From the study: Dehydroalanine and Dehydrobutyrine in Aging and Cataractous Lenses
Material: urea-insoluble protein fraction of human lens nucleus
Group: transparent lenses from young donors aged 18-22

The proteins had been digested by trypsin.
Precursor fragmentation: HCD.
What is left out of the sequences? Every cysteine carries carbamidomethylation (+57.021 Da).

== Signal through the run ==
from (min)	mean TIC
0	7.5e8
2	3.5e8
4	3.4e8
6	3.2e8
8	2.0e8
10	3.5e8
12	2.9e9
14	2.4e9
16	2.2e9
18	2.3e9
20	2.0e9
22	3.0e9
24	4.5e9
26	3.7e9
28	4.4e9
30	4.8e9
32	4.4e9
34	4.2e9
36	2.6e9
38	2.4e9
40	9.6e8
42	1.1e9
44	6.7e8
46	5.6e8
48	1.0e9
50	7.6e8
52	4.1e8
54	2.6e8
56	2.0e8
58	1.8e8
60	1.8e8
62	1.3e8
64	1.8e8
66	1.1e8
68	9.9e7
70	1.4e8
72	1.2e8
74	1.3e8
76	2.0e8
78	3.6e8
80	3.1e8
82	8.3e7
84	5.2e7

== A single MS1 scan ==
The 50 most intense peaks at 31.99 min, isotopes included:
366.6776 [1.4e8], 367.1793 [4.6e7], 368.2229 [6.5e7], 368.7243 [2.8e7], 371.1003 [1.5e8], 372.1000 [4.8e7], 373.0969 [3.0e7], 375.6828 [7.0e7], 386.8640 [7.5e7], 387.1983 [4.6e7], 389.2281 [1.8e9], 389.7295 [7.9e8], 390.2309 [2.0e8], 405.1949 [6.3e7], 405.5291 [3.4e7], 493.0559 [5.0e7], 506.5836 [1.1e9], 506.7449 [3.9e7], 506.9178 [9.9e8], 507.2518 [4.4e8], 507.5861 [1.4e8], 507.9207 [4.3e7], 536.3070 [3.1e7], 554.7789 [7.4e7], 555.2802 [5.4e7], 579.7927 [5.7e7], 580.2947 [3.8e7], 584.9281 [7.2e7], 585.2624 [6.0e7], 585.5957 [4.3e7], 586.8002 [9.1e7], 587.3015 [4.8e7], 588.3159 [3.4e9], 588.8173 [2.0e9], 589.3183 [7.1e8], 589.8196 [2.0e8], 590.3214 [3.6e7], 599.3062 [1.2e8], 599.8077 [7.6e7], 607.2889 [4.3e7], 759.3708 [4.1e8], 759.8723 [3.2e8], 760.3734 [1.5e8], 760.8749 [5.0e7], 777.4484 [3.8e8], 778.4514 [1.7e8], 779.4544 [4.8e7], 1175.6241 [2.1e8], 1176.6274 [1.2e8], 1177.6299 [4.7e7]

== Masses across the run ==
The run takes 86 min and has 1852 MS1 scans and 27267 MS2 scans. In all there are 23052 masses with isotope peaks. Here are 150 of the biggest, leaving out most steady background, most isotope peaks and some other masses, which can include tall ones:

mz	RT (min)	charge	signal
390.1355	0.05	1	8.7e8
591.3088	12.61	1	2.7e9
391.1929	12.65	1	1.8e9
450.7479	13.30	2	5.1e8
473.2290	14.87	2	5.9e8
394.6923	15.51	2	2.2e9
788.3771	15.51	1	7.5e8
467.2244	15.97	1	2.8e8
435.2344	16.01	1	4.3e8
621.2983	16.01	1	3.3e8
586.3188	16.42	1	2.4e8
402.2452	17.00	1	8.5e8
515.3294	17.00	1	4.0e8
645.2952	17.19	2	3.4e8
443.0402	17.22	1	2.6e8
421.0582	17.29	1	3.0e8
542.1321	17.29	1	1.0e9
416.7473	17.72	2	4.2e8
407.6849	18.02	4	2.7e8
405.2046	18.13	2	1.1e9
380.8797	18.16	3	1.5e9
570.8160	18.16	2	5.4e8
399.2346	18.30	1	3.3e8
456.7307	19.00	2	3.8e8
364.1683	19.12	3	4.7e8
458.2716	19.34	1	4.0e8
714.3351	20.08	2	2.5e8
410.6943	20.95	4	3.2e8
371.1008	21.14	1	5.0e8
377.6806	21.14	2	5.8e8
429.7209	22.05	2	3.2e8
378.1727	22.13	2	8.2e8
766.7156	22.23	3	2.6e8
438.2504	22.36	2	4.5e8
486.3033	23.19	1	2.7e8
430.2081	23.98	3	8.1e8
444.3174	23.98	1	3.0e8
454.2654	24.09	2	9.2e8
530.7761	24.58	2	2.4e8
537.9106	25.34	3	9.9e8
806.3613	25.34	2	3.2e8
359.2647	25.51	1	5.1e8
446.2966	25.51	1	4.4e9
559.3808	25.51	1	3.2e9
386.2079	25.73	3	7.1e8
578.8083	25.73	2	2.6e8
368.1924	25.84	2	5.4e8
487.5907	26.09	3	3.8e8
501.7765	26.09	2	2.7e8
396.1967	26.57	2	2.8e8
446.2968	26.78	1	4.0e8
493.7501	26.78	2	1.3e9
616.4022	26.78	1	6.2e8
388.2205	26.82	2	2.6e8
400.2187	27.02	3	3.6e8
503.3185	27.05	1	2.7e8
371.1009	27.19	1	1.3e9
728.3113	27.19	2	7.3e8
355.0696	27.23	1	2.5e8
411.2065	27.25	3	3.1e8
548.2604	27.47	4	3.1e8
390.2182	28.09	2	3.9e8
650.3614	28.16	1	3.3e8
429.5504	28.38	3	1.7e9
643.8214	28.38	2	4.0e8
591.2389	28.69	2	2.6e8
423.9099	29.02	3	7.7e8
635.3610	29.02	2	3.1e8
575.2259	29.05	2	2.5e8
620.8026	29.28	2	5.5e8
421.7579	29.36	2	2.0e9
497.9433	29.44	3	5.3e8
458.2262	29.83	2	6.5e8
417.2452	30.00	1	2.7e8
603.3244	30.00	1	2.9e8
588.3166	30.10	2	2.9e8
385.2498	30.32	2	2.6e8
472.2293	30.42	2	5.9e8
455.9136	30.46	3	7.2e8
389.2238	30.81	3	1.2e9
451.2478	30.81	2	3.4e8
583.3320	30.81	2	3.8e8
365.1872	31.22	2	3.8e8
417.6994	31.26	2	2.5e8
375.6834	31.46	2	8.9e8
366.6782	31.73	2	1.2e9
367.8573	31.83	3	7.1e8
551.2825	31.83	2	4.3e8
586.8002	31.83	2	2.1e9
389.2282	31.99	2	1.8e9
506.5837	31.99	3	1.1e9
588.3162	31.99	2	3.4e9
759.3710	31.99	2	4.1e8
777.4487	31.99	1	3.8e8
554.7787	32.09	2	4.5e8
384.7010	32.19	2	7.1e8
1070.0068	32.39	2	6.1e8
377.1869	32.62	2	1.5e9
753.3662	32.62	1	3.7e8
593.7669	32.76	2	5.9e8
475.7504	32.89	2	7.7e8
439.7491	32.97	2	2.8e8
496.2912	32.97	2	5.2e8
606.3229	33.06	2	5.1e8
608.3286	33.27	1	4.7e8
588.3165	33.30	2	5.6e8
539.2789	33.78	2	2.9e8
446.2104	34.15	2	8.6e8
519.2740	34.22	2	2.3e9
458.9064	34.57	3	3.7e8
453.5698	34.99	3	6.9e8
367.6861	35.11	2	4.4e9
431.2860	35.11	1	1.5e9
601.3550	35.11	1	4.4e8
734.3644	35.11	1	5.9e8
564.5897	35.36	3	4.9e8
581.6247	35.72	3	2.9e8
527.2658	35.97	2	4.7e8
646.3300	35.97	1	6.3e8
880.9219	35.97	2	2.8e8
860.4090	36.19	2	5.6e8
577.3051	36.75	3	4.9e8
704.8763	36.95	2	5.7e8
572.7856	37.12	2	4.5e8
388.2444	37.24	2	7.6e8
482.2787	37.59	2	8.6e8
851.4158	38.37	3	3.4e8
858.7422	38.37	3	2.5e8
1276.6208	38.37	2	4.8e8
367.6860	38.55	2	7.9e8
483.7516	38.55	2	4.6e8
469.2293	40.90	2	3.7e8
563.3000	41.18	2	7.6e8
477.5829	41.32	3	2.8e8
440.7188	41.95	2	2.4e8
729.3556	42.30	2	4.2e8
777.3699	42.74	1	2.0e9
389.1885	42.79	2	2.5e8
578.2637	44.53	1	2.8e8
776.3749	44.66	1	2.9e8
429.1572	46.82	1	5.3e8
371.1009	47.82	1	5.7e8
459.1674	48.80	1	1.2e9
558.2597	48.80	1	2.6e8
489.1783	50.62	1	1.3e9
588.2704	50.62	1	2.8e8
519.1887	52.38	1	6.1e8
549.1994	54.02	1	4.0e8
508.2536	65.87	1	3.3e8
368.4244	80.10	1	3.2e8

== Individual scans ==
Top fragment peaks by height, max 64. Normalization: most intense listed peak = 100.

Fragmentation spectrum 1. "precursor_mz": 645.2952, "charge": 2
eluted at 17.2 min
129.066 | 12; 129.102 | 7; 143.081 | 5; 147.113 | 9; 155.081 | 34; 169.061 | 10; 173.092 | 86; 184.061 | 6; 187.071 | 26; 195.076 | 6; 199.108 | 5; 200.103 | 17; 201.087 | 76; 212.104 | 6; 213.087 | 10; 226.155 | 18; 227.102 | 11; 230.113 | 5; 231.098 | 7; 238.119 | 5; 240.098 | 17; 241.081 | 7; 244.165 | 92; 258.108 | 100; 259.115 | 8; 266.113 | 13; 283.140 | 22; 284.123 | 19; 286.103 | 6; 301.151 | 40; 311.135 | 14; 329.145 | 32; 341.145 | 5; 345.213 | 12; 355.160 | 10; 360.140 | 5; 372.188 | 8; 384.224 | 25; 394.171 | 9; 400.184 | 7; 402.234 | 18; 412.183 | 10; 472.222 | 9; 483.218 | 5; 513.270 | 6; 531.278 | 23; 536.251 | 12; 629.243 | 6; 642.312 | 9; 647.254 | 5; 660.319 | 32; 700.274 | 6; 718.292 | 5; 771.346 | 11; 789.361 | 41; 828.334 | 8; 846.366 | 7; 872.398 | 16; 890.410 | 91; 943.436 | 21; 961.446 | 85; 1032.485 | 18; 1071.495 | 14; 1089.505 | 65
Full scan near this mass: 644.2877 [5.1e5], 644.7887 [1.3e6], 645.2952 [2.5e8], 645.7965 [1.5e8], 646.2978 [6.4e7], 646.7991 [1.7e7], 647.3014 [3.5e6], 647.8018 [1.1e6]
Sequence: AEGAATEEEGTPK
Certainty: confident, 99%
Identified fragments:
m/z 129.066: internal-GA
m/z 129.102: y1-H2O
m/z 143.081: internal-AA
m/z 147.113: y1
m/z 169.061: internal-EG-H2O
m/z 173.092: a2
m/z 187.071: internal-EG
m/z 199.108: internal-TP
m/z 200.103: internal-GAA
m/z 201.087: b2
m/z 213.087: internal-TE-H2O
m/z 226.155: y2-H2O
m/z 230.113: a3
m/z 231.098: internal-TE
m/z 240.098: b3-H2O
m/z 244.165: y2
m/z 258.108: b3
m/z 301.151: a4
m/z 311.135: b4-H2O
m/z 329.145: b4
m/z 345.213: y3
m/z 360.140: internal-TEE
m/z 372.188: a5
m/z 384.224: y4-H2O
m/z 400.184: b5
m/z 402.234: y4
m/z 472.222: y9-H2O++
m/z 483.218: b6-H2O
m/z 513.270: y5-H2O
m/z 531.278: y5
m/z 536.251: y11-H2O++
m/z 642.312: y6-H2O
m/z 660.319: y6
m/z 771.346: y7-H2O
m/z 789.361: y7
m/z 872.398: y8-H2O
m/z 890.410: y8
m/z 943.436: y9-H2O
m/z 961.446: y9
m/z 1032.485: y10
m/z 1071.495: y11-H2O
m/z 1089.505: y11

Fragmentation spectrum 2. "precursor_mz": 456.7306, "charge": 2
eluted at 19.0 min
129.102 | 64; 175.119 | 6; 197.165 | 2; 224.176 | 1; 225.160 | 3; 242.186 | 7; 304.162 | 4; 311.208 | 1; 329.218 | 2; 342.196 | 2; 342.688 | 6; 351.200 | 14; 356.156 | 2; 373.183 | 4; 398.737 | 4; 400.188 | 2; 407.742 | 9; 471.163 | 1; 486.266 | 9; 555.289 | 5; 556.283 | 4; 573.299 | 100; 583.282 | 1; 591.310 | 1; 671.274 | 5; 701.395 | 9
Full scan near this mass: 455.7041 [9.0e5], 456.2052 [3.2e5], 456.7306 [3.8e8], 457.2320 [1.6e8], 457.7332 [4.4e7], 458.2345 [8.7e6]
Sequence: LKSIS(+79.97)ER
Certainty: confident, 99%
Identified fragments:
m/z 175.119: y1
m/z 224.176: b2-H2O
m/z 225.160: b2-NH3
m/z 242.186: b2
m/z 304.162: y2
m/z 311.208: b3-H2O
m/z 329.218: b3
m/z 351.200: y6-H3PO4++
m/z 373.183: y3-H3PO4
m/z 400.188: y6++
m/z 407.742: precursor-H3PO4++
m/z 471.163: y3
m/z 486.266: y4-H3PO4
m/z 573.299: y5-H3PO4
m/z 671.274: y5
m/z 701.395: y6-H3PO4

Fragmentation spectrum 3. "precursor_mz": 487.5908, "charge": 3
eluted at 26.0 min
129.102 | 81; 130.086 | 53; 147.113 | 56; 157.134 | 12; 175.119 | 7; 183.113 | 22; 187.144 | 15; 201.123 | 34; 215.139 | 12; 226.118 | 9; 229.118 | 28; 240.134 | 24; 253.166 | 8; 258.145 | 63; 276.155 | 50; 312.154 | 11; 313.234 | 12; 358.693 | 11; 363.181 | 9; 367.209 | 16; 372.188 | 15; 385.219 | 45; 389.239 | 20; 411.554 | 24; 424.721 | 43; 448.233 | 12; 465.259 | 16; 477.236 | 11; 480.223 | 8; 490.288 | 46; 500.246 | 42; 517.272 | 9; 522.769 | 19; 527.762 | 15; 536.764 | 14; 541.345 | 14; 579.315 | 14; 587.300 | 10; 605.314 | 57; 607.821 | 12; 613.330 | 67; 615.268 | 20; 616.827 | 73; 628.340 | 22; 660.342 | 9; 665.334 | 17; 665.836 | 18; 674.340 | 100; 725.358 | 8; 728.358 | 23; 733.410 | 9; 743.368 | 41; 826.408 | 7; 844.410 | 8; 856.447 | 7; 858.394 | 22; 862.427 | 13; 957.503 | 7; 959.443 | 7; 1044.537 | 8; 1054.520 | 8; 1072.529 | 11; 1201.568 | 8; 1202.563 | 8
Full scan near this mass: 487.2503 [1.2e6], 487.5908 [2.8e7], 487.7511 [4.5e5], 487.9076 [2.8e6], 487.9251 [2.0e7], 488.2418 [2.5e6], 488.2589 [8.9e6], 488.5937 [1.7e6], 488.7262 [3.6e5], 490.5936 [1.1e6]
Sequence: LDLRDDKDTIEK
Certainty: confident, 99%
Identified fragments:
m/z 129.102: y1-H2O
m/z 130.086: y1-NH3
m/z 147.113: y1
m/z 187.144: internal-TI-CO
m/z 201.123: a2
m/z 215.139: internal-TI
m/z 229.118: b2
m/z 258.145: y2-H2O
m/z 276.155: y2
m/z 358.693: y6-NH3++
m/z 367.209: y6++
m/z 385.219: internal-DLR
m/z 389.239: y3
m/z 411.554: y10+++
m/z 424.721: y7++
m/z 477.236: b8-H2O++
m/z 490.288: y4
m/z 500.246: internal-DLRD
m/z 527.762: b9-H2O++
m/z 536.764: b9++
m/z 587.300: y5-H2O
m/z 605.314: y5
m/z 607.821: y10-H2O++
m/z 613.330: b5
m/z 616.827: y10++
m/z 665.334: y11-H2O++
m/z 665.836: y11-H2O++ isotope
m/z 674.340: y11++
m/z 728.358: b6
m/z 733.410: y6
m/z 856.447: b7
m/z 1044.537: a9
m/z 1054.520: b9-H2O
m/z 1072.529: b9

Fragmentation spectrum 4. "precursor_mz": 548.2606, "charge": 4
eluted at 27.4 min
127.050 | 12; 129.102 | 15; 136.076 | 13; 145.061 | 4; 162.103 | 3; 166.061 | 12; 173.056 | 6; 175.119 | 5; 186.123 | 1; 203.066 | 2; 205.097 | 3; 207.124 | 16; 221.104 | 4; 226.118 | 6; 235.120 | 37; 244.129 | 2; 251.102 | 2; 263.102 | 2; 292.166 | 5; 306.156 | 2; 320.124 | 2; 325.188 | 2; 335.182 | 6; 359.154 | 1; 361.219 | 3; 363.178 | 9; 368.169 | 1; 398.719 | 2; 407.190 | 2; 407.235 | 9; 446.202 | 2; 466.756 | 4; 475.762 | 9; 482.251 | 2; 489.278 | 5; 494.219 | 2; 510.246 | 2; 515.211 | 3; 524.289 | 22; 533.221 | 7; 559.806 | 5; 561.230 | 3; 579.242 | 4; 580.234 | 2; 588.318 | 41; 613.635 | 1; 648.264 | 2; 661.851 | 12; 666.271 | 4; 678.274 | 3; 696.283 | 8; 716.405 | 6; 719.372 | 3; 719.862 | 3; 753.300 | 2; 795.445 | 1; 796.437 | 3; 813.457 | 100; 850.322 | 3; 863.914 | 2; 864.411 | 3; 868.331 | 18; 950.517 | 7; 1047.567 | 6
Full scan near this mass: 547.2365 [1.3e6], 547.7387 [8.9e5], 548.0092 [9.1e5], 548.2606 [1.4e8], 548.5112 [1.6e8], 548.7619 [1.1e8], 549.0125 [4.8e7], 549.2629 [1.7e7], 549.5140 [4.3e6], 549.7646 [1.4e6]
Sequence: GDYKDSSDFGAPHPQVQSVR
Certainty: confident, 99%
Identified fragments:
m/z 136.076: Y immonium
m/z 145.061: a2
m/z 173.056: b2
m/z 175.119: y1
m/z 203.066: internal-DS
m/z 205.097: internal-FG
m/z 207.124: internal-PH-CO
m/z 226.118: internal-PQ
m/z 235.120: internal-PH
m/z 244.129: internal-KD
m/z 263.102: internal-DF
m/z 292.166: internal-YK
m/z 306.156: internal-APH
m/z 320.124: internal-DFG
m/z 325.188: internal-PQV
m/z 361.219: y3
m/z 363.178: internal-HPQ
m/z 398.719: y7-NH3++
m/z 407.190: internal-DYK
m/z 407.235: y7++
m/z 446.202: b4-H2O
m/z 466.756: y8-H2O++
m/z 475.762: y8++
m/z 489.278: y4
m/z 524.289: y9++
m/z 559.806: y10++
m/z 561.230: b5-H2O
m/z 579.242: b5
m/z 588.318: y11++
m/z 648.264: b6-H2O
m/z 661.851: y12++
m/z 666.271: b6
m/z 716.405: y6
m/z 719.372: y13++
m/z 753.300: b7
m/z 795.445: y7-H2O
m/z 796.437: y7-NH3
m/z 813.457: y7
m/z 850.322: b8-H2O
m/z 863.914: y16++
m/z 864.411: y16++ isotope
m/z 868.331: b8
m/z 950.517: y8
m/z 1047.567: y9

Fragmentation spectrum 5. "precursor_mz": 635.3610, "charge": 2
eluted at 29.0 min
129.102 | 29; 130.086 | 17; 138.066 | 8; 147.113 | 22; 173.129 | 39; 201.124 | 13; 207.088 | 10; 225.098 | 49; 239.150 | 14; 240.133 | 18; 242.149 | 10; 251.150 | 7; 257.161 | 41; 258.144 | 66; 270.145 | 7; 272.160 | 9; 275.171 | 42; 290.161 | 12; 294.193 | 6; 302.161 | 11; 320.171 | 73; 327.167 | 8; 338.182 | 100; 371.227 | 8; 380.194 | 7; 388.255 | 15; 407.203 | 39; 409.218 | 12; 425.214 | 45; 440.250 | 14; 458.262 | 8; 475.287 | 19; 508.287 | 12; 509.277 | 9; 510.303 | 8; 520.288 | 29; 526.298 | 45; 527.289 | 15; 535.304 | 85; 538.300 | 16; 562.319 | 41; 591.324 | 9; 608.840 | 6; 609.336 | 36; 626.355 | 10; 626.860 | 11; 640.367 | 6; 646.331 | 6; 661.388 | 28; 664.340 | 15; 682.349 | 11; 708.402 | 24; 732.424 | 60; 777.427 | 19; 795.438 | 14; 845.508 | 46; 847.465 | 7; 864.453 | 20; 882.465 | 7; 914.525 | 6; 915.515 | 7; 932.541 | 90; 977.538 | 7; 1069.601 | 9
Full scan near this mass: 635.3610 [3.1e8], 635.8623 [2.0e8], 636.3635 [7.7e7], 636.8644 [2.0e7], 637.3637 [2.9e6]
Sequence: SLHSIAVSSIQK
Certainty: confident, 99%
Identified fragments:
m/z 129.102: y1-H2O
m/z 130.086: y1-NH3
m/z 147.113: y1
m/z 173.129: a2
m/z 201.124: b2
m/z 207.088: internal-HS-H2O
m/z 225.098: internal-HS
m/z 242.149: internal-IQ
m/z 251.150: internal-LH
m/z 257.161: y2-H2O
m/z 258.144: y2-NH3
m/z 272.160: internal-SIA
m/z 275.171: y2
m/z 320.171: b3-H2O
m/z 338.182: b3
m/z 371.227: y3-NH3
m/z 388.255: y3
m/z 407.203: b4-H2O
m/z 409.218: internal-HSIA
m/z 425.214: b4
m/z 458.262: y4-NH3
m/z 475.287: y4
m/z 510.303: a5
m/z 520.288: b5-H2O
m/z 526.298: y10-H2O++
m/z 535.304: y10++
m/z 538.300: b5
m/z 562.319: y5
m/z 591.324: b6-H2O
m/z 609.336: b6
m/z 626.355: precursor-H2O++
m/z 626.860: precursor-H2O++ isotope
m/z 661.388: y6
m/z 708.402: b7
m/z 732.424: y7
m/z 777.427: b8-H2O
m/z 795.438: b8
m/z 845.508: y8
m/z 864.453: b9-H2O
m/z 882.465: b9
m/z 914.525: y9-H2O
m/z 915.515: y9-NH3
m/z 932.541: y9
m/z 977.538: b10-H2O
m/z 1069.601: y10

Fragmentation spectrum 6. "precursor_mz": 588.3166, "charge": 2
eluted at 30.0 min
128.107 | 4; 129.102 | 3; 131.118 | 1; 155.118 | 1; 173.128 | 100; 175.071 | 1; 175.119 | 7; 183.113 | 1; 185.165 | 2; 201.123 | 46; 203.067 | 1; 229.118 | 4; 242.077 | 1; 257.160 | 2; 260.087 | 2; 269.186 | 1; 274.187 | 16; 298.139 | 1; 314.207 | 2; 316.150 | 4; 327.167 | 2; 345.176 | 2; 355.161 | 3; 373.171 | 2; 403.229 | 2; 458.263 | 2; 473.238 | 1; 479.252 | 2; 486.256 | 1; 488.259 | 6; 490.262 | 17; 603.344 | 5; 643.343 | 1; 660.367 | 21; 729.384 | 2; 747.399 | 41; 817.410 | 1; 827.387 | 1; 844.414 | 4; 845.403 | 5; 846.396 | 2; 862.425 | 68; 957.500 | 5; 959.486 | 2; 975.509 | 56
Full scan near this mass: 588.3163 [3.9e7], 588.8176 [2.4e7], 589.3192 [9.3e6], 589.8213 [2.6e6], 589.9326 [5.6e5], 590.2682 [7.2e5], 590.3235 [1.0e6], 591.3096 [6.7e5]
Sequence: TVLDSGISEVR
Certainty: confident, 99%
Identified fragments:
m/z 173.128: a2
m/z 175.071: internal-DS-CO
m/z 175.119: y1
m/z 183.113: b2-H2O
m/z 201.123: b2
m/z 203.067: internal-DS
m/z 229.118: internal-LD
m/z 242.077: internal-DSG-H2O
m/z 257.160: y2-NH3
m/z 260.087: internal-DSG
m/z 274.187: y2
m/z 298.139: internal-LDS-H2O
m/z 314.207: b3
m/z 316.150: internal-LDS
m/z 345.176: internal-SGIS
m/z 373.171: internal-LDSG
m/z 403.229: y3
m/z 473.238: y4-NH3
m/z 479.252: y9-H2O++
m/z 488.259: y9++
m/z 490.262: y4
m/z 603.344: y5
m/z 643.343: y6-NH3
m/z 660.367: y6
m/z 729.384: y7-H2O
m/z 747.399: y7
m/z 844.414: y8-H2O
m/z 845.403: y8-NH3
m/z 862.425: y8
m/z 957.500: y9-H2O
m/z 975.509: y9

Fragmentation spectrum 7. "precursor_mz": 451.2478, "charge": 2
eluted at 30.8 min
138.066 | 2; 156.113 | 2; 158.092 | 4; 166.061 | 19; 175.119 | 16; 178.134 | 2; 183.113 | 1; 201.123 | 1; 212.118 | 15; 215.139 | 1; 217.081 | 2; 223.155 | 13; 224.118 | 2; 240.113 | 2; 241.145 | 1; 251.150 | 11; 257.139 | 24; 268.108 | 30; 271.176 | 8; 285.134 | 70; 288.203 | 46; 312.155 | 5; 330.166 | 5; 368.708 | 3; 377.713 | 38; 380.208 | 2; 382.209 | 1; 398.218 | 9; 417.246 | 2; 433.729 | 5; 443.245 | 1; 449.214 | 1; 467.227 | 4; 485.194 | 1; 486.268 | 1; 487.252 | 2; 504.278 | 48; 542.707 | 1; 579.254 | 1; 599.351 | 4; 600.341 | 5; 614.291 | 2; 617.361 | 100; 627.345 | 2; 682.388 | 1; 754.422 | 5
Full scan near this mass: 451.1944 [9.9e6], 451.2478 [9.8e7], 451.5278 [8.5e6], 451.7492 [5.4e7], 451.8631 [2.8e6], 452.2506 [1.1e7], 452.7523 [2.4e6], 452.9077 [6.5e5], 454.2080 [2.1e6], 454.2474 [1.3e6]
Sequence: FHLSEIR
Certainty: confident, 99%
Identified fragments:
m/z 158.092: y1-NH3
m/z 175.119: y1
m/z 183.113: internal-LS-H2O
m/z 201.123: internal-LS
m/z 217.081: internal-SE
m/z 223.155: internal-HL-CO
m/z 251.150: internal-HL
m/z 257.139: a2
m/z 271.176: y2-NH3
m/z 285.134: b2
m/z 288.203: y2
m/z 312.155: internal-LSE-H2O
m/z 330.166: internal-LSE
m/z 368.708: y6-H2O++
m/z 377.713: y6++
m/z 380.208: b3-H2O
m/z 398.218: b3
m/z 417.246: y3
m/z 467.227: internal-HLSE
m/z 486.268: y4-H2O
m/z 487.252: y4-NH3
m/z 504.278: y4
m/z 599.351: y5-H2O
m/z 614.291: b5
m/z 617.361: y5
m/z 754.422: y6

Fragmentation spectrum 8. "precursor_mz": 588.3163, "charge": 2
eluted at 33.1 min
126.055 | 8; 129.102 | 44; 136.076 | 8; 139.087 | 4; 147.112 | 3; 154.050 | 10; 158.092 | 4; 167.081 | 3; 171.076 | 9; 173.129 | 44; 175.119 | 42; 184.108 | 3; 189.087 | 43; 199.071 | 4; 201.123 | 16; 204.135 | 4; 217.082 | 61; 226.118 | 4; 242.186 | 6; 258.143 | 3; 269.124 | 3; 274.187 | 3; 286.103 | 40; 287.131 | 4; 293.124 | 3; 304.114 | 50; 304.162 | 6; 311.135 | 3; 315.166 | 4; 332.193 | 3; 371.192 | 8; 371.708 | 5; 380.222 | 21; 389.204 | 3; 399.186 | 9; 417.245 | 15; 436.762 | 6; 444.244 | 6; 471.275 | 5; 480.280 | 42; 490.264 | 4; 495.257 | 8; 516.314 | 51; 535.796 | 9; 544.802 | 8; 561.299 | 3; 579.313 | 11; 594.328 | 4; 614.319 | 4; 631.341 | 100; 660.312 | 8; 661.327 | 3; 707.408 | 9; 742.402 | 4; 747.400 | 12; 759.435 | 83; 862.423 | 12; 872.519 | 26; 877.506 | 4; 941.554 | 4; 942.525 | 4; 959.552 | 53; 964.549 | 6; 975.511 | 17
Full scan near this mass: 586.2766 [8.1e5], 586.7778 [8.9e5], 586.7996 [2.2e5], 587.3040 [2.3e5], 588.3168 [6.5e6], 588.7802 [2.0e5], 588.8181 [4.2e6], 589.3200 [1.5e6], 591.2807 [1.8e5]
Sequence: SESLKDVLER
Certainty: confident, 99%
Identified fragments:
m/z 158.092: y1-NH3
m/z 175.119: y1
m/z 189.087: a2
m/z 199.071: b2-H2O
m/z 217.082: b2
m/z 242.186: internal-LK
m/z 286.103: b3-H2O
m/z 304.114: b3
m/z 304.162: y2
m/z 371.192: b7-H2O++
m/z 371.708: y6-NH3++
m/z 380.222: y6++
m/z 399.186: b4-H2O
m/z 417.245: y3
m/z 436.762: y7++
m/z 444.244: internal-SLKD
m/z 471.275: y8-H2O++
m/z 480.280: y8++
m/z 516.314: y4
m/z 535.796: y9-H2O++
m/z 544.802: y9++
m/z 579.313: precursor-H2O++
m/z 614.319: y5-NH3
m/z 631.341: y5
m/z 759.435: y6
m/z 872.519: y7
m/z 942.525: y8-NH3
m/z 959.552: y8
Apparently also in the isolation window: TVLDSGISEVR, charge 2, m/z 588.32; its peaks: b2 201.123, y2 274.187, y4 490.264, y7 747.400, y8 862.423, y9 975.511

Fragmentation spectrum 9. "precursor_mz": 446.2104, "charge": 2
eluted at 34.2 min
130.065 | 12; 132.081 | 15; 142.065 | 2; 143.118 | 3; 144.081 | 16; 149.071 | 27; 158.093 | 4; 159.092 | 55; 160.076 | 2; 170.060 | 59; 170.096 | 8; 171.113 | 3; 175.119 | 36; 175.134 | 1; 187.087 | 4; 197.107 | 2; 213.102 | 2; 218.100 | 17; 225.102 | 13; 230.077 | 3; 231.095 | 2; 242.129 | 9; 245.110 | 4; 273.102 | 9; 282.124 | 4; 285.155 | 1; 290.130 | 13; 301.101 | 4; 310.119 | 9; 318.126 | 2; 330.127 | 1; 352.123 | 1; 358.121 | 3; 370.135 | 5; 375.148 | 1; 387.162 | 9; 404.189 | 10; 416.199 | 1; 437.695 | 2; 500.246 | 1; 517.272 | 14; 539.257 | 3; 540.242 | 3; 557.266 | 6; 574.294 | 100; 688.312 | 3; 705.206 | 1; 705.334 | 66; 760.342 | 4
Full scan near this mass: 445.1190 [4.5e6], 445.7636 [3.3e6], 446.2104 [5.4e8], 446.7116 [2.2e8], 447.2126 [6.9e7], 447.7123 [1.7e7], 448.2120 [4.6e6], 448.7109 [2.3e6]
Sequence: WMGLNDR
Certainty: confident, 99%
Identified fragments:
m/z 143.118: internal-GL-CO
m/z 158.093: y1-NH3
m/z 159.092: W immonium
m/z 171.113: internal-GL
m/z 175.119: y1
m/z 230.077: internal-ND
m/z 285.155: internal-GLN
m/z 290.130: a2
m/z 318.126: b2
m/z 375.148: b3
m/z 387.162: y3-NH3
m/z 404.189: y3
m/z 416.199: internal-MGLN
m/z 437.695: precursor-NH3++
m/z 500.246: y4-NH3
m/z 517.272: y4
m/z 557.266: y5-NH3
m/z 574.294: y5
m/z 688.312: y6-NH3
m/z 705.334: y6

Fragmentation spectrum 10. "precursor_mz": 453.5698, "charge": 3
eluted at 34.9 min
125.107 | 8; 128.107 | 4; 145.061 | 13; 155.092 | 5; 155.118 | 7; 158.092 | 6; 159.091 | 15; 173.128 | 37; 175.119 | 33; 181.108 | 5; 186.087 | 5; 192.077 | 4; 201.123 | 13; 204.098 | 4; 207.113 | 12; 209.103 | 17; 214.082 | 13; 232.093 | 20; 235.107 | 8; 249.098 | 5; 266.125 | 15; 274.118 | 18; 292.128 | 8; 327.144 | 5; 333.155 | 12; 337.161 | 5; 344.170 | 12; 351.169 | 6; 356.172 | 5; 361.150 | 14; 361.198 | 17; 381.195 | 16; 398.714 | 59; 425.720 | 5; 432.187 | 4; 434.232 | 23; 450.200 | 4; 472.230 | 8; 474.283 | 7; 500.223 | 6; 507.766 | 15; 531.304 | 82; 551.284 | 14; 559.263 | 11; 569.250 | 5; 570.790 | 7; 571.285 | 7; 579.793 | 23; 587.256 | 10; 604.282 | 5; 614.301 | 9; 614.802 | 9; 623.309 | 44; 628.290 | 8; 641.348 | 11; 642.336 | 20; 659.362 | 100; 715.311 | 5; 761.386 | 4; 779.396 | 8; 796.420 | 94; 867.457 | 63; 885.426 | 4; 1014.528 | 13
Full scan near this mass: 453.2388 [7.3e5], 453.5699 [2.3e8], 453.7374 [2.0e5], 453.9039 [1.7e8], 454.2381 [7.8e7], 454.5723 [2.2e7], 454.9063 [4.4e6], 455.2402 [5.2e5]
Sequence: LSGSFAHQGLWR
Certainty: confident, 99%
Identified fragments:
m/z 145.061: internal-SG
m/z 158.092: y1-NH3
m/z 159.091: W immonium
m/z 173.128: a2
m/z 175.119: y1
m/z 181.108: internal-AH-CO
m/z 186.087: internal-QG
m/z 201.123: b2
m/z 207.113: internal-SF-CO
m/z 209.103: internal-AH
m/z 214.082: internal-SGS-H2O
m/z 232.093: internal-SGS
m/z 235.107: internal-SF
m/z 266.125: internal-HQ
m/z 274.118: internal-GSF-H2O
m/z 292.128: internal-GSF
m/z 337.161: internal-AHQ
m/z 344.170: y2-NH3
m/z 356.172: internal-FAH
m/z 361.198: y2
m/z 398.714: y6++
m/z 425.720: y7-NH3++
m/z 434.232: y7++
m/z 474.283: y3
m/z 507.766: y8++
m/z 531.304: y4
m/z 551.284: y9++
m/z 570.790: y10-H2O++
m/z 571.285: y10-NH3++
m/z 579.793: y10++
m/z 614.301: y11-H2O++
m/z 614.802: y11-NH3++
m/z 623.309: y11++
m/z 642.336: y5-NH3
m/z 659.362: y5
m/z 779.396: y6-NH3
m/z 796.420: y6
m/z 867.457: y7
m/z 885.426: b9
m/z 1014.528: y8

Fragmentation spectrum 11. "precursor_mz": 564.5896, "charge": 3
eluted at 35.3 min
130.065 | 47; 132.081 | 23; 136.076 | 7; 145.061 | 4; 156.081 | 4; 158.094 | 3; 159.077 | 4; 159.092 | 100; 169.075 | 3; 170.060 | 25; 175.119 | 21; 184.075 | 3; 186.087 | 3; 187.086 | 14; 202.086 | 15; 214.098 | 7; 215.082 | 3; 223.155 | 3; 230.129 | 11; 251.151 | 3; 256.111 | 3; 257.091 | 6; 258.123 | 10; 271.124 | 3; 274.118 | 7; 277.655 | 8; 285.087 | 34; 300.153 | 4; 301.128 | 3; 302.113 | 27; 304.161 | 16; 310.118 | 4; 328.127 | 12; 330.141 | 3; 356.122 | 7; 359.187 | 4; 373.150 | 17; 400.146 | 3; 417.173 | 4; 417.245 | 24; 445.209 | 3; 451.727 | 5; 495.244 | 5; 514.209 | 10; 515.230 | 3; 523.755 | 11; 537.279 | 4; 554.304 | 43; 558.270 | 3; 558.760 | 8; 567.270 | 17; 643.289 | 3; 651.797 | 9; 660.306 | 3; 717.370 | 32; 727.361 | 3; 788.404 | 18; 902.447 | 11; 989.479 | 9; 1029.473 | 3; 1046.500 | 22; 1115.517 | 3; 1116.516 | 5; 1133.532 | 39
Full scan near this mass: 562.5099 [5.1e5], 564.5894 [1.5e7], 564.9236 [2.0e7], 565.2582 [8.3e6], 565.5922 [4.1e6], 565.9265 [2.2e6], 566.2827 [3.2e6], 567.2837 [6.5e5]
Sequence: WDAWSGSNAYHIER
Certainty: confident, 99%
Identified fragments:
m/z 136.076: Y immonium
m/z 145.061: internal-SG
m/z 158.094: y1-NH3
m/z 159.092: W immonium
m/z 175.119: y1
m/z 186.087: internal-NA
m/z 223.155: internal-HI-CO
m/z 230.129: internal-AW-CO
m/z 251.151: internal-HI
m/z 258.123: internal-AW
m/z 274.118: a2
m/z 277.655: y4++
m/z 301.128: internal-YH
m/z 302.113: b2
m/z 304.161: y2
m/z 330.141: internal-GSNA
m/z 359.187: y5++
m/z 373.150: b3
m/z 417.245: y3
m/z 451.727: y7++
m/z 495.244: y8++
m/z 523.755: y9++
m/z 537.279: y4-NH3
m/z 554.304: y4
m/z 558.270: y10-H2O++
m/z 558.760: y10-NH3++
m/z 567.270: y10++
m/z 651.797: y11-NH3++
m/z 660.306: y11++
m/z 717.370: y5
m/z 788.404: y6
m/z 902.447: y7
m/z 989.479: y8
m/z 1029.473: y9-NH3
m/z 1046.500: y9
m/z 1115.517: y10-H2O
m/z 1133.532: y10

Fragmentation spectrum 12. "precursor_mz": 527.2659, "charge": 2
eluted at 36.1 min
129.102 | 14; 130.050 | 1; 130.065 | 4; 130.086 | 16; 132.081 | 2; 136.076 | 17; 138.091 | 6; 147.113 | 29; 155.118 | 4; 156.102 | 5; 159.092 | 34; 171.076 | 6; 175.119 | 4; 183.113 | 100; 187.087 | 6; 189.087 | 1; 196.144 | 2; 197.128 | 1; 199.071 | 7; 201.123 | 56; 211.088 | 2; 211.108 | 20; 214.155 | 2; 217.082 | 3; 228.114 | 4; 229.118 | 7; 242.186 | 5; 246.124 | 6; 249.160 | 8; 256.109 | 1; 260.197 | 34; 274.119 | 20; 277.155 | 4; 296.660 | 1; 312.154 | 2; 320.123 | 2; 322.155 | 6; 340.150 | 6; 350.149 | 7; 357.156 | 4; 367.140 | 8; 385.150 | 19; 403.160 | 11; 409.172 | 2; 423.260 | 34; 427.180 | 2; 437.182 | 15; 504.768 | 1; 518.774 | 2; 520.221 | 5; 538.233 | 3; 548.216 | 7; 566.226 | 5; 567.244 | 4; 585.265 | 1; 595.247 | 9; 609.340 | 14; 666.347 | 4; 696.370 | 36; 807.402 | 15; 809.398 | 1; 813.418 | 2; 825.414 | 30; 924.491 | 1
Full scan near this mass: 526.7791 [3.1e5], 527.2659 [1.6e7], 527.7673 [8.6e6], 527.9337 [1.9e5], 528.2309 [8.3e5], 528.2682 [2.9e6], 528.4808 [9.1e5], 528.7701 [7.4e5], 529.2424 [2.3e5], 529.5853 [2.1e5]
Sequence: EVESWYLK
Certainty: confident, 99%
Identified fragments:
m/z 129.102: y1-H2O
m/z 130.086: y1-NH3
m/z 136.076: Y immonium
m/z 147.113: y1
m/z 159.092: W immonium
m/z 189.087: internal-ES-CO
m/z 199.071: internal-ES-H2O
m/z 201.123: a2
m/z 211.108: b2-H2O
m/z 217.082: internal-ES
m/z 229.118: b2
m/z 242.186: y2-H2O
m/z 246.124: internal-SW-CO
m/z 249.160: internal-YL-CO
m/z 256.109: internal-SW-H2O
m/z 260.197: y2
m/z 274.119: internal-SW
m/z 277.155: internal-YL
m/z 296.660: y4-NH3++
m/z 322.155: internal-WY-CO
m/z 340.150: b3-H2O
m/z 350.149: internal-WY
m/z 385.150: internal-ESW-H2O
m/z 403.160: internal-ESW
m/z 423.260: y3
m/z 427.180: b4-H2O
m/z 437.182: internal-SWY
m/z 566.226: internal-ESWY
m/z 609.340: y4
m/z 696.370: y5
m/z 807.402: y6-H2O
m/z 825.414: y6
m/z 924.491: y7

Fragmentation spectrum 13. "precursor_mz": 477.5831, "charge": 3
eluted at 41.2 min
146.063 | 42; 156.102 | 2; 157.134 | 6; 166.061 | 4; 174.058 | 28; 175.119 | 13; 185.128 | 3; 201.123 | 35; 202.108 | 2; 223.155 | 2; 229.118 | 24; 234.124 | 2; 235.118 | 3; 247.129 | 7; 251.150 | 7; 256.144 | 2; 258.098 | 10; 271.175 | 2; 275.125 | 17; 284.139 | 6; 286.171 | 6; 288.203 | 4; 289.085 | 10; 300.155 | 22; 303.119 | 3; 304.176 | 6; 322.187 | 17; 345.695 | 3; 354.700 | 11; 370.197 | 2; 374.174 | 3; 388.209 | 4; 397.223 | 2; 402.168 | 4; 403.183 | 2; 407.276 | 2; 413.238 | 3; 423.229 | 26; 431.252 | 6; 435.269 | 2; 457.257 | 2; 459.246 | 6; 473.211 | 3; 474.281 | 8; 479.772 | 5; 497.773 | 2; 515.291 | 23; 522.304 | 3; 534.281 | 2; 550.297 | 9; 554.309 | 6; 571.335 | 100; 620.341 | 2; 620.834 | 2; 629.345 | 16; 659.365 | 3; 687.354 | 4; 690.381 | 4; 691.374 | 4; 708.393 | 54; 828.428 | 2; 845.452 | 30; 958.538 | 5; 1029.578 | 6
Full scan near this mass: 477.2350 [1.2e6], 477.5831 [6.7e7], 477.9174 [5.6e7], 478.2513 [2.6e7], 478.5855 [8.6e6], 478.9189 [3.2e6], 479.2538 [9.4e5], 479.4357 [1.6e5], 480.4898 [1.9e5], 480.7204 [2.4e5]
Sequence: (+42.01)-MDIAIHHPWIR
Certainty: confident, 99%
Identified fragments:
m/z 146.063: a1
m/z 157.134: internal-IA-CO
m/z 174.058: b1
m/z 175.119: y1
m/z 185.128: internal-IA
m/z 201.123: internal-DI-CO
m/z 223.155: internal-IH-CO
m/z 229.118: internal-DI
m/z 235.118: internal-HP
m/z 247.129: internal-HH-CO
m/z 251.150: internal-IH
m/z 256.144: internal-PW-CO
m/z 271.175: y2-NH3
m/z 275.125: internal-HH
m/z 284.139: internal-PW
m/z 286.171: y4++
m/z 288.203: y2
m/z 289.085: b2
m/z 300.155: internal-DIA
m/z 322.187: internal-AIH
m/z 354.700: y5++
m/z 374.174: a3
m/z 388.209: internal-IHH
m/z 397.223: internal-PWI
m/z 402.168: b3
m/z 413.238: internal-DIAI
m/z 423.229: y6++
m/z 435.269: internal-IAIH
m/z 457.257: y3-NH3
m/z 459.246: internal-AIHH
m/z 473.211: b4
m/z 474.281: y3
m/z 479.772: y7++
m/z 515.291: y8++
m/z 534.281: internal-HPWI
m/z 554.309: y4-NH3
m/z 571.335: y4
m/z 620.341: y10-H2O++
m/z 620.834: y10-NH3++
m/z 629.345: y10++
m/z 691.374: y5-NH3
m/z 708.393: y5
m/z 828.428: y6-NH3
m/z 845.452: y6
m/z 958.538: y7
m/z 1029.578: y8

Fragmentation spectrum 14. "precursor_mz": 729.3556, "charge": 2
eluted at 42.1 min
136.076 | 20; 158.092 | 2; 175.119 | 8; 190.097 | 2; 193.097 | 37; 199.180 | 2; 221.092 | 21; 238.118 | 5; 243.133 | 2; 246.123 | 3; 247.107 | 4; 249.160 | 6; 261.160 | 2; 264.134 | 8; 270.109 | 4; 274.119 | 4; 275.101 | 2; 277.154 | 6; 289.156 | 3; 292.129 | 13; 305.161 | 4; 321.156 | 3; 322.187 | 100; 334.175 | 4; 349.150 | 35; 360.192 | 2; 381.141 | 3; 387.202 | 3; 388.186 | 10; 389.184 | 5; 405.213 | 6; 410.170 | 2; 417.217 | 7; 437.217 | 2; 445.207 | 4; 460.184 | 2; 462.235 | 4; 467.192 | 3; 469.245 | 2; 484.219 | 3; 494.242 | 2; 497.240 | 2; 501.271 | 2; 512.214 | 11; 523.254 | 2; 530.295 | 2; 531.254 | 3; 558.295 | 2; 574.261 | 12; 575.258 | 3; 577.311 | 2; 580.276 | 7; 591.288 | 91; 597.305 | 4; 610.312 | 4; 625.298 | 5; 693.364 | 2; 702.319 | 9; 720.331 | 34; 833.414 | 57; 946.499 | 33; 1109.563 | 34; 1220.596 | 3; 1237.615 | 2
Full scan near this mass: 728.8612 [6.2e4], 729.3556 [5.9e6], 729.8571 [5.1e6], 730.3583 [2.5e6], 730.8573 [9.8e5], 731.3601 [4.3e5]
Sequence: GYQYLLEPGDFR
Certainty: confident, 99%
Identified fragments:
m/z 136.076: Y immonium
m/z 158.092: y1-NH3
m/z 175.119: y1
m/z 193.097: a2
m/z 221.092: b2
m/z 243.133: internal-LE
m/z 249.160: internal-YL-CO
m/z 264.134: internal-YQ-CO
m/z 270.109: internal-PGD
m/z 277.154: internal-YL
m/z 292.129: internal-YQ
m/z 305.161: y2-NH3
m/z 321.156: a3
m/z 322.187: y2
m/z 349.150: b3
m/z 405.213: internal-QYL
m/z 437.217: y3
m/z 484.219: a4
m/z 512.214: b4
m/z 574.261: y5-NH3
m/z 591.288: y5
m/z 597.305: a5
m/z 610.312: y10-H2O++
m/z 625.298: b5
m/z 702.319: y6-H2O
m/z 720.331: y6
m/z 833.414: y7
m/z 946.499: y8
m/z 1109.563: y9
m/z 1220.596: y10-NH3
m/z 1237.615: y10

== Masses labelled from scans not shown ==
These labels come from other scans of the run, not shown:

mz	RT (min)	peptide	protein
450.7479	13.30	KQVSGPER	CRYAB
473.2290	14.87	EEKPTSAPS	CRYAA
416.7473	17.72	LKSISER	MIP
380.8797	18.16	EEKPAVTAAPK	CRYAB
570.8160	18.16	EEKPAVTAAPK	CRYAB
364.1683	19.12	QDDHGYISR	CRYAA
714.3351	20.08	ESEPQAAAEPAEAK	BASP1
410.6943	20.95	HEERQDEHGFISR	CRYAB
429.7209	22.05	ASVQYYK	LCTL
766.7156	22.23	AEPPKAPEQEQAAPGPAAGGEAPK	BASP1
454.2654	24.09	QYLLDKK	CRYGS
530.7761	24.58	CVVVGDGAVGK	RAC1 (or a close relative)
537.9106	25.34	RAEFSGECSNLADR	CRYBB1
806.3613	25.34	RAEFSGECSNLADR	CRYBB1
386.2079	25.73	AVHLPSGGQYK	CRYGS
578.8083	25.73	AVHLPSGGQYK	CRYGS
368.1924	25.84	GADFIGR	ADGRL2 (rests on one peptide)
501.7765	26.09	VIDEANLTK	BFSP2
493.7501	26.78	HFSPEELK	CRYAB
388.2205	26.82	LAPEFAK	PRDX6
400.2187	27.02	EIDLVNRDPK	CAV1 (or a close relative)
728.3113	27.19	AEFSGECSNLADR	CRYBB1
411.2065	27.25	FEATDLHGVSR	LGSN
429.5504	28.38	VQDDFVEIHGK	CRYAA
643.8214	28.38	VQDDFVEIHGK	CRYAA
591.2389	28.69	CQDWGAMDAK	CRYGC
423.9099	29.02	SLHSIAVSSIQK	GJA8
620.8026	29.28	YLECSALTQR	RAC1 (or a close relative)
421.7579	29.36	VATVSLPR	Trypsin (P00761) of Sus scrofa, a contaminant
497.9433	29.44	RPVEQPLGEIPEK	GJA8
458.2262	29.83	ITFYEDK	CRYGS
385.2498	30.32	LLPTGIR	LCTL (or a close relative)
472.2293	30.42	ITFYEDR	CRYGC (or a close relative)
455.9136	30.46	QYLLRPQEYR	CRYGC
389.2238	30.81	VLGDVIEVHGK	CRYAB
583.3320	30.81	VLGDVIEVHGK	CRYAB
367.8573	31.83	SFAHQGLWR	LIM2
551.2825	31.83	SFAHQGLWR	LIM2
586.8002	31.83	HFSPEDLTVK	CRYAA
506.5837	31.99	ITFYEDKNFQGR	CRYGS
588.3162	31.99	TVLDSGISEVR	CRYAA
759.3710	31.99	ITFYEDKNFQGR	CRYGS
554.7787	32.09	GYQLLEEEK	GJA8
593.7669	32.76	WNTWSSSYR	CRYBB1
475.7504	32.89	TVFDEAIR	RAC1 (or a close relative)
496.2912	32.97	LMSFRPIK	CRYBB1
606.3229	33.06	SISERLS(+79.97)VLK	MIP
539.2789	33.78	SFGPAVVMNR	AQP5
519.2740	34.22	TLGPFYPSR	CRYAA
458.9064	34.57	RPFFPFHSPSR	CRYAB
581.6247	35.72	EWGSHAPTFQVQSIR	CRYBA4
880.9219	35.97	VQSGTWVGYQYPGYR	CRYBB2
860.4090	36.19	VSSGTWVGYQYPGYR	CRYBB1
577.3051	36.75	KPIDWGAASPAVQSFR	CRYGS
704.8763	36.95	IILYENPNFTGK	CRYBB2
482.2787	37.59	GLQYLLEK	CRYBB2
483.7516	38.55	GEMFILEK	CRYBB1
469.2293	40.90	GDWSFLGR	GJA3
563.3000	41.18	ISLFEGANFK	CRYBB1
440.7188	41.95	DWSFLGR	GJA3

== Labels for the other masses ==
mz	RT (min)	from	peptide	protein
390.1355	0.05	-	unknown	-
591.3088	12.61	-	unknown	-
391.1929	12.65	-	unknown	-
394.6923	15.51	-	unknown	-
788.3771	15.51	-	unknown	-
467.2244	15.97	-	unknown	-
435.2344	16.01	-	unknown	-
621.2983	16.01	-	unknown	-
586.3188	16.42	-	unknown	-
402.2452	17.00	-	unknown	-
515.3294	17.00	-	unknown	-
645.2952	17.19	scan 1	AEGAATEEEGTPK	BASP1
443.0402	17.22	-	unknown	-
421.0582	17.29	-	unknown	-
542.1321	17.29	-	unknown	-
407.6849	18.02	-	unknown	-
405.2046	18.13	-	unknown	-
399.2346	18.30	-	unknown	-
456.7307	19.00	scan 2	LKSIS(+79.97)ER	MIP
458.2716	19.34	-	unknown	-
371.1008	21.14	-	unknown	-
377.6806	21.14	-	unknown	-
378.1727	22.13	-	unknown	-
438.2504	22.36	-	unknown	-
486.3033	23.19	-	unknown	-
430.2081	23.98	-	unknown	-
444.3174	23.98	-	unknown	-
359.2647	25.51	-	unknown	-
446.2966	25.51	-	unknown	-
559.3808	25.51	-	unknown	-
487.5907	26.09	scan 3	LDLRDDKDTIEK	RAC1 (or a close relative)
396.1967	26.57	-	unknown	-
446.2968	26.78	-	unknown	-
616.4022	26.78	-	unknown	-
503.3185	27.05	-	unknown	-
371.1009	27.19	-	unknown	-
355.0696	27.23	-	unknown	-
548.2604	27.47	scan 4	GDYKDSSDFGAPHPQVQSVR	CRYBB2
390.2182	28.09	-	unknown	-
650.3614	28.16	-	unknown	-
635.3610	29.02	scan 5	SLHSIAVSSIQK	GJA8
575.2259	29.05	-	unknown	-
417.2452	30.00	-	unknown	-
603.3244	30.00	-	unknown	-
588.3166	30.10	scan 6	TVLDSGISEVR	CRYAA
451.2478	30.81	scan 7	FHLSEIR	CRYGC
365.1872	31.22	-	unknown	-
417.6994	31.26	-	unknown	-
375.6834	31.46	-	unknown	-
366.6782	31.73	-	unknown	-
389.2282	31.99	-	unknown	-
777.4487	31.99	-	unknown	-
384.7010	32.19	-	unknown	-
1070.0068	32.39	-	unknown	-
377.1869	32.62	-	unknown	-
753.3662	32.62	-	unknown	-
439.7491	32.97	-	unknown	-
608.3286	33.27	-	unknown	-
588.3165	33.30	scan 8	SESLKDVLER	BPGM
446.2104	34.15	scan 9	WMGLNDR	CRYGS
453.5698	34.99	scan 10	LSGSFAHQGLWR	LIM2
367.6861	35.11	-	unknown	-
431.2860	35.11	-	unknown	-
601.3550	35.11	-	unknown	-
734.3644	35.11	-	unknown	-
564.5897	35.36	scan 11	WDAWSGSNAYHIER	CRYBA1
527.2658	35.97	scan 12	EVESWYLK	LCTL
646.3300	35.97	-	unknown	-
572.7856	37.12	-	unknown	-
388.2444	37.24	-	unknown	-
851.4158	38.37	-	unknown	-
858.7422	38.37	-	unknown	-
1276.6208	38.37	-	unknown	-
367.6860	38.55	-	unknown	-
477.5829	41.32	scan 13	(+42.01)-MDIAIHHPWIR	CRYAB
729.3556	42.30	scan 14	GYQYLLEPGDFR	CRYBB1
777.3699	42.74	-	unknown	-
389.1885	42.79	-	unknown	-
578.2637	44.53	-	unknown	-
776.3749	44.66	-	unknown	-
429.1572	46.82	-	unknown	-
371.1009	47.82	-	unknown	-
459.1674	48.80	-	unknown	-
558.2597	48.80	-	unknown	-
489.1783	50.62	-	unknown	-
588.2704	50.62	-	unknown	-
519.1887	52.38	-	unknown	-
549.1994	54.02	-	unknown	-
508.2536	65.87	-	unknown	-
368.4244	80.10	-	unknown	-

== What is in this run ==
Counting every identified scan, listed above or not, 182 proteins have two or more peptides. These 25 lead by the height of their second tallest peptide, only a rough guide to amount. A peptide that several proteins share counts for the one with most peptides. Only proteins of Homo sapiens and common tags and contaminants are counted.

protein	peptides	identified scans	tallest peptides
Alpha-crystallin A chain (CRYAA, P02489)	40	301	3.4e9 2.3e9 2.1e9
Alpha-crystallin B chain (CRYAB, P02511)	38	257	1.5e9 1.3e9 1.2e9
Gamma-crystallin S (CRYGS, P22914)	24	143	1.1e9 9.2e8 8.6e8
Beta-crystallin A3 (CRYBA1, P05813)	25	141	1.4e9 8.5e8 4.9e8
Beta-crystallin B1 (CRYBB1, P53674)	40	297	9.9e8 7.6e8 7.3e8
Lens fiber membrane intrinsic protein (LIM2, P55344)	11	62	7.1e8 6.9e8 1.1e8
Gamma-crystallin C (CRYGC, P07315)	19	86	7.2e8 5.9e8 3.4e8
Beta-crystallin B2 (CRYBB2, P43320)	35	162	8.6e8 5.7e8 3.2e8
Ras-related C3 botulinum toxin substrate 1 (RAC1, P63000)	11	65	7.7e8 5.5e8 3.8e8
Gap junction alpha-8 protein (GJA8, P48165)	41	153	7.7e8 5.3e8 4.5e8
Lens fiber major intrinsic protein (MIP, P30301)	6	22	5.1e8 4.2e8 4.1e7
Lactase-like protein (LCTL, Q6UWM7)	34	149	4.7e8 3.2e8 2.6e8
Brain acid soluble protein 1 (BASP1, P80723)	41	239	3.4e8 2.6e8 2.5e8
Gap junction alpha-3 protein (GJA3, Q9Y6H8)	13	63	3.7e8 2.4e8 2.4e8
Aquaporin-5 (AQP5, P55064)	5	37	2.9e8 1.9e8 5.6e7
Limbic system-associated membrane protein (LSAMP, Q13449)	17	32	2.0e8 1.9e8 6.1e7
Keratin, type II cytoskeletal 1 (KRT1, P04264), a common contaminant	41	84	1.8e8 1.7e8 1.4e8
Filensin (BFSP1, Q12934)	42	127	2.3e8 1.6e8 1.6e8
Phakinin (BFSP2, Q13515)	37	94	2.7e8 1.6e8 8.8e7
Solute carrier family 2, facilitated glucose transporter member 1 (SLC2A1, P11166)	12	54	2.2e8 1.6e8 1.3e8
Caveolin-1 (CAV1, Q03135)	7	25	3.6e8 1.5e8 9.5e7
Beta-crystallin A4 (CRYBA4, P53673)	15	71	2.9e8 1.4e8 1.2e8
Carbonic anhydrase 14 (CA14, Q9ULX7)	11	37	2.0e8 1.2e8 9.6e7
Lengsin (LGSN, Q5TDP6)	13	27	3.1e8 1.2e8 8.4e7
Keratin, type I cytoskeletal 9 (KRT9, P35527), a common contaminant	25	48	1.2e8 1.1e8 9.7e7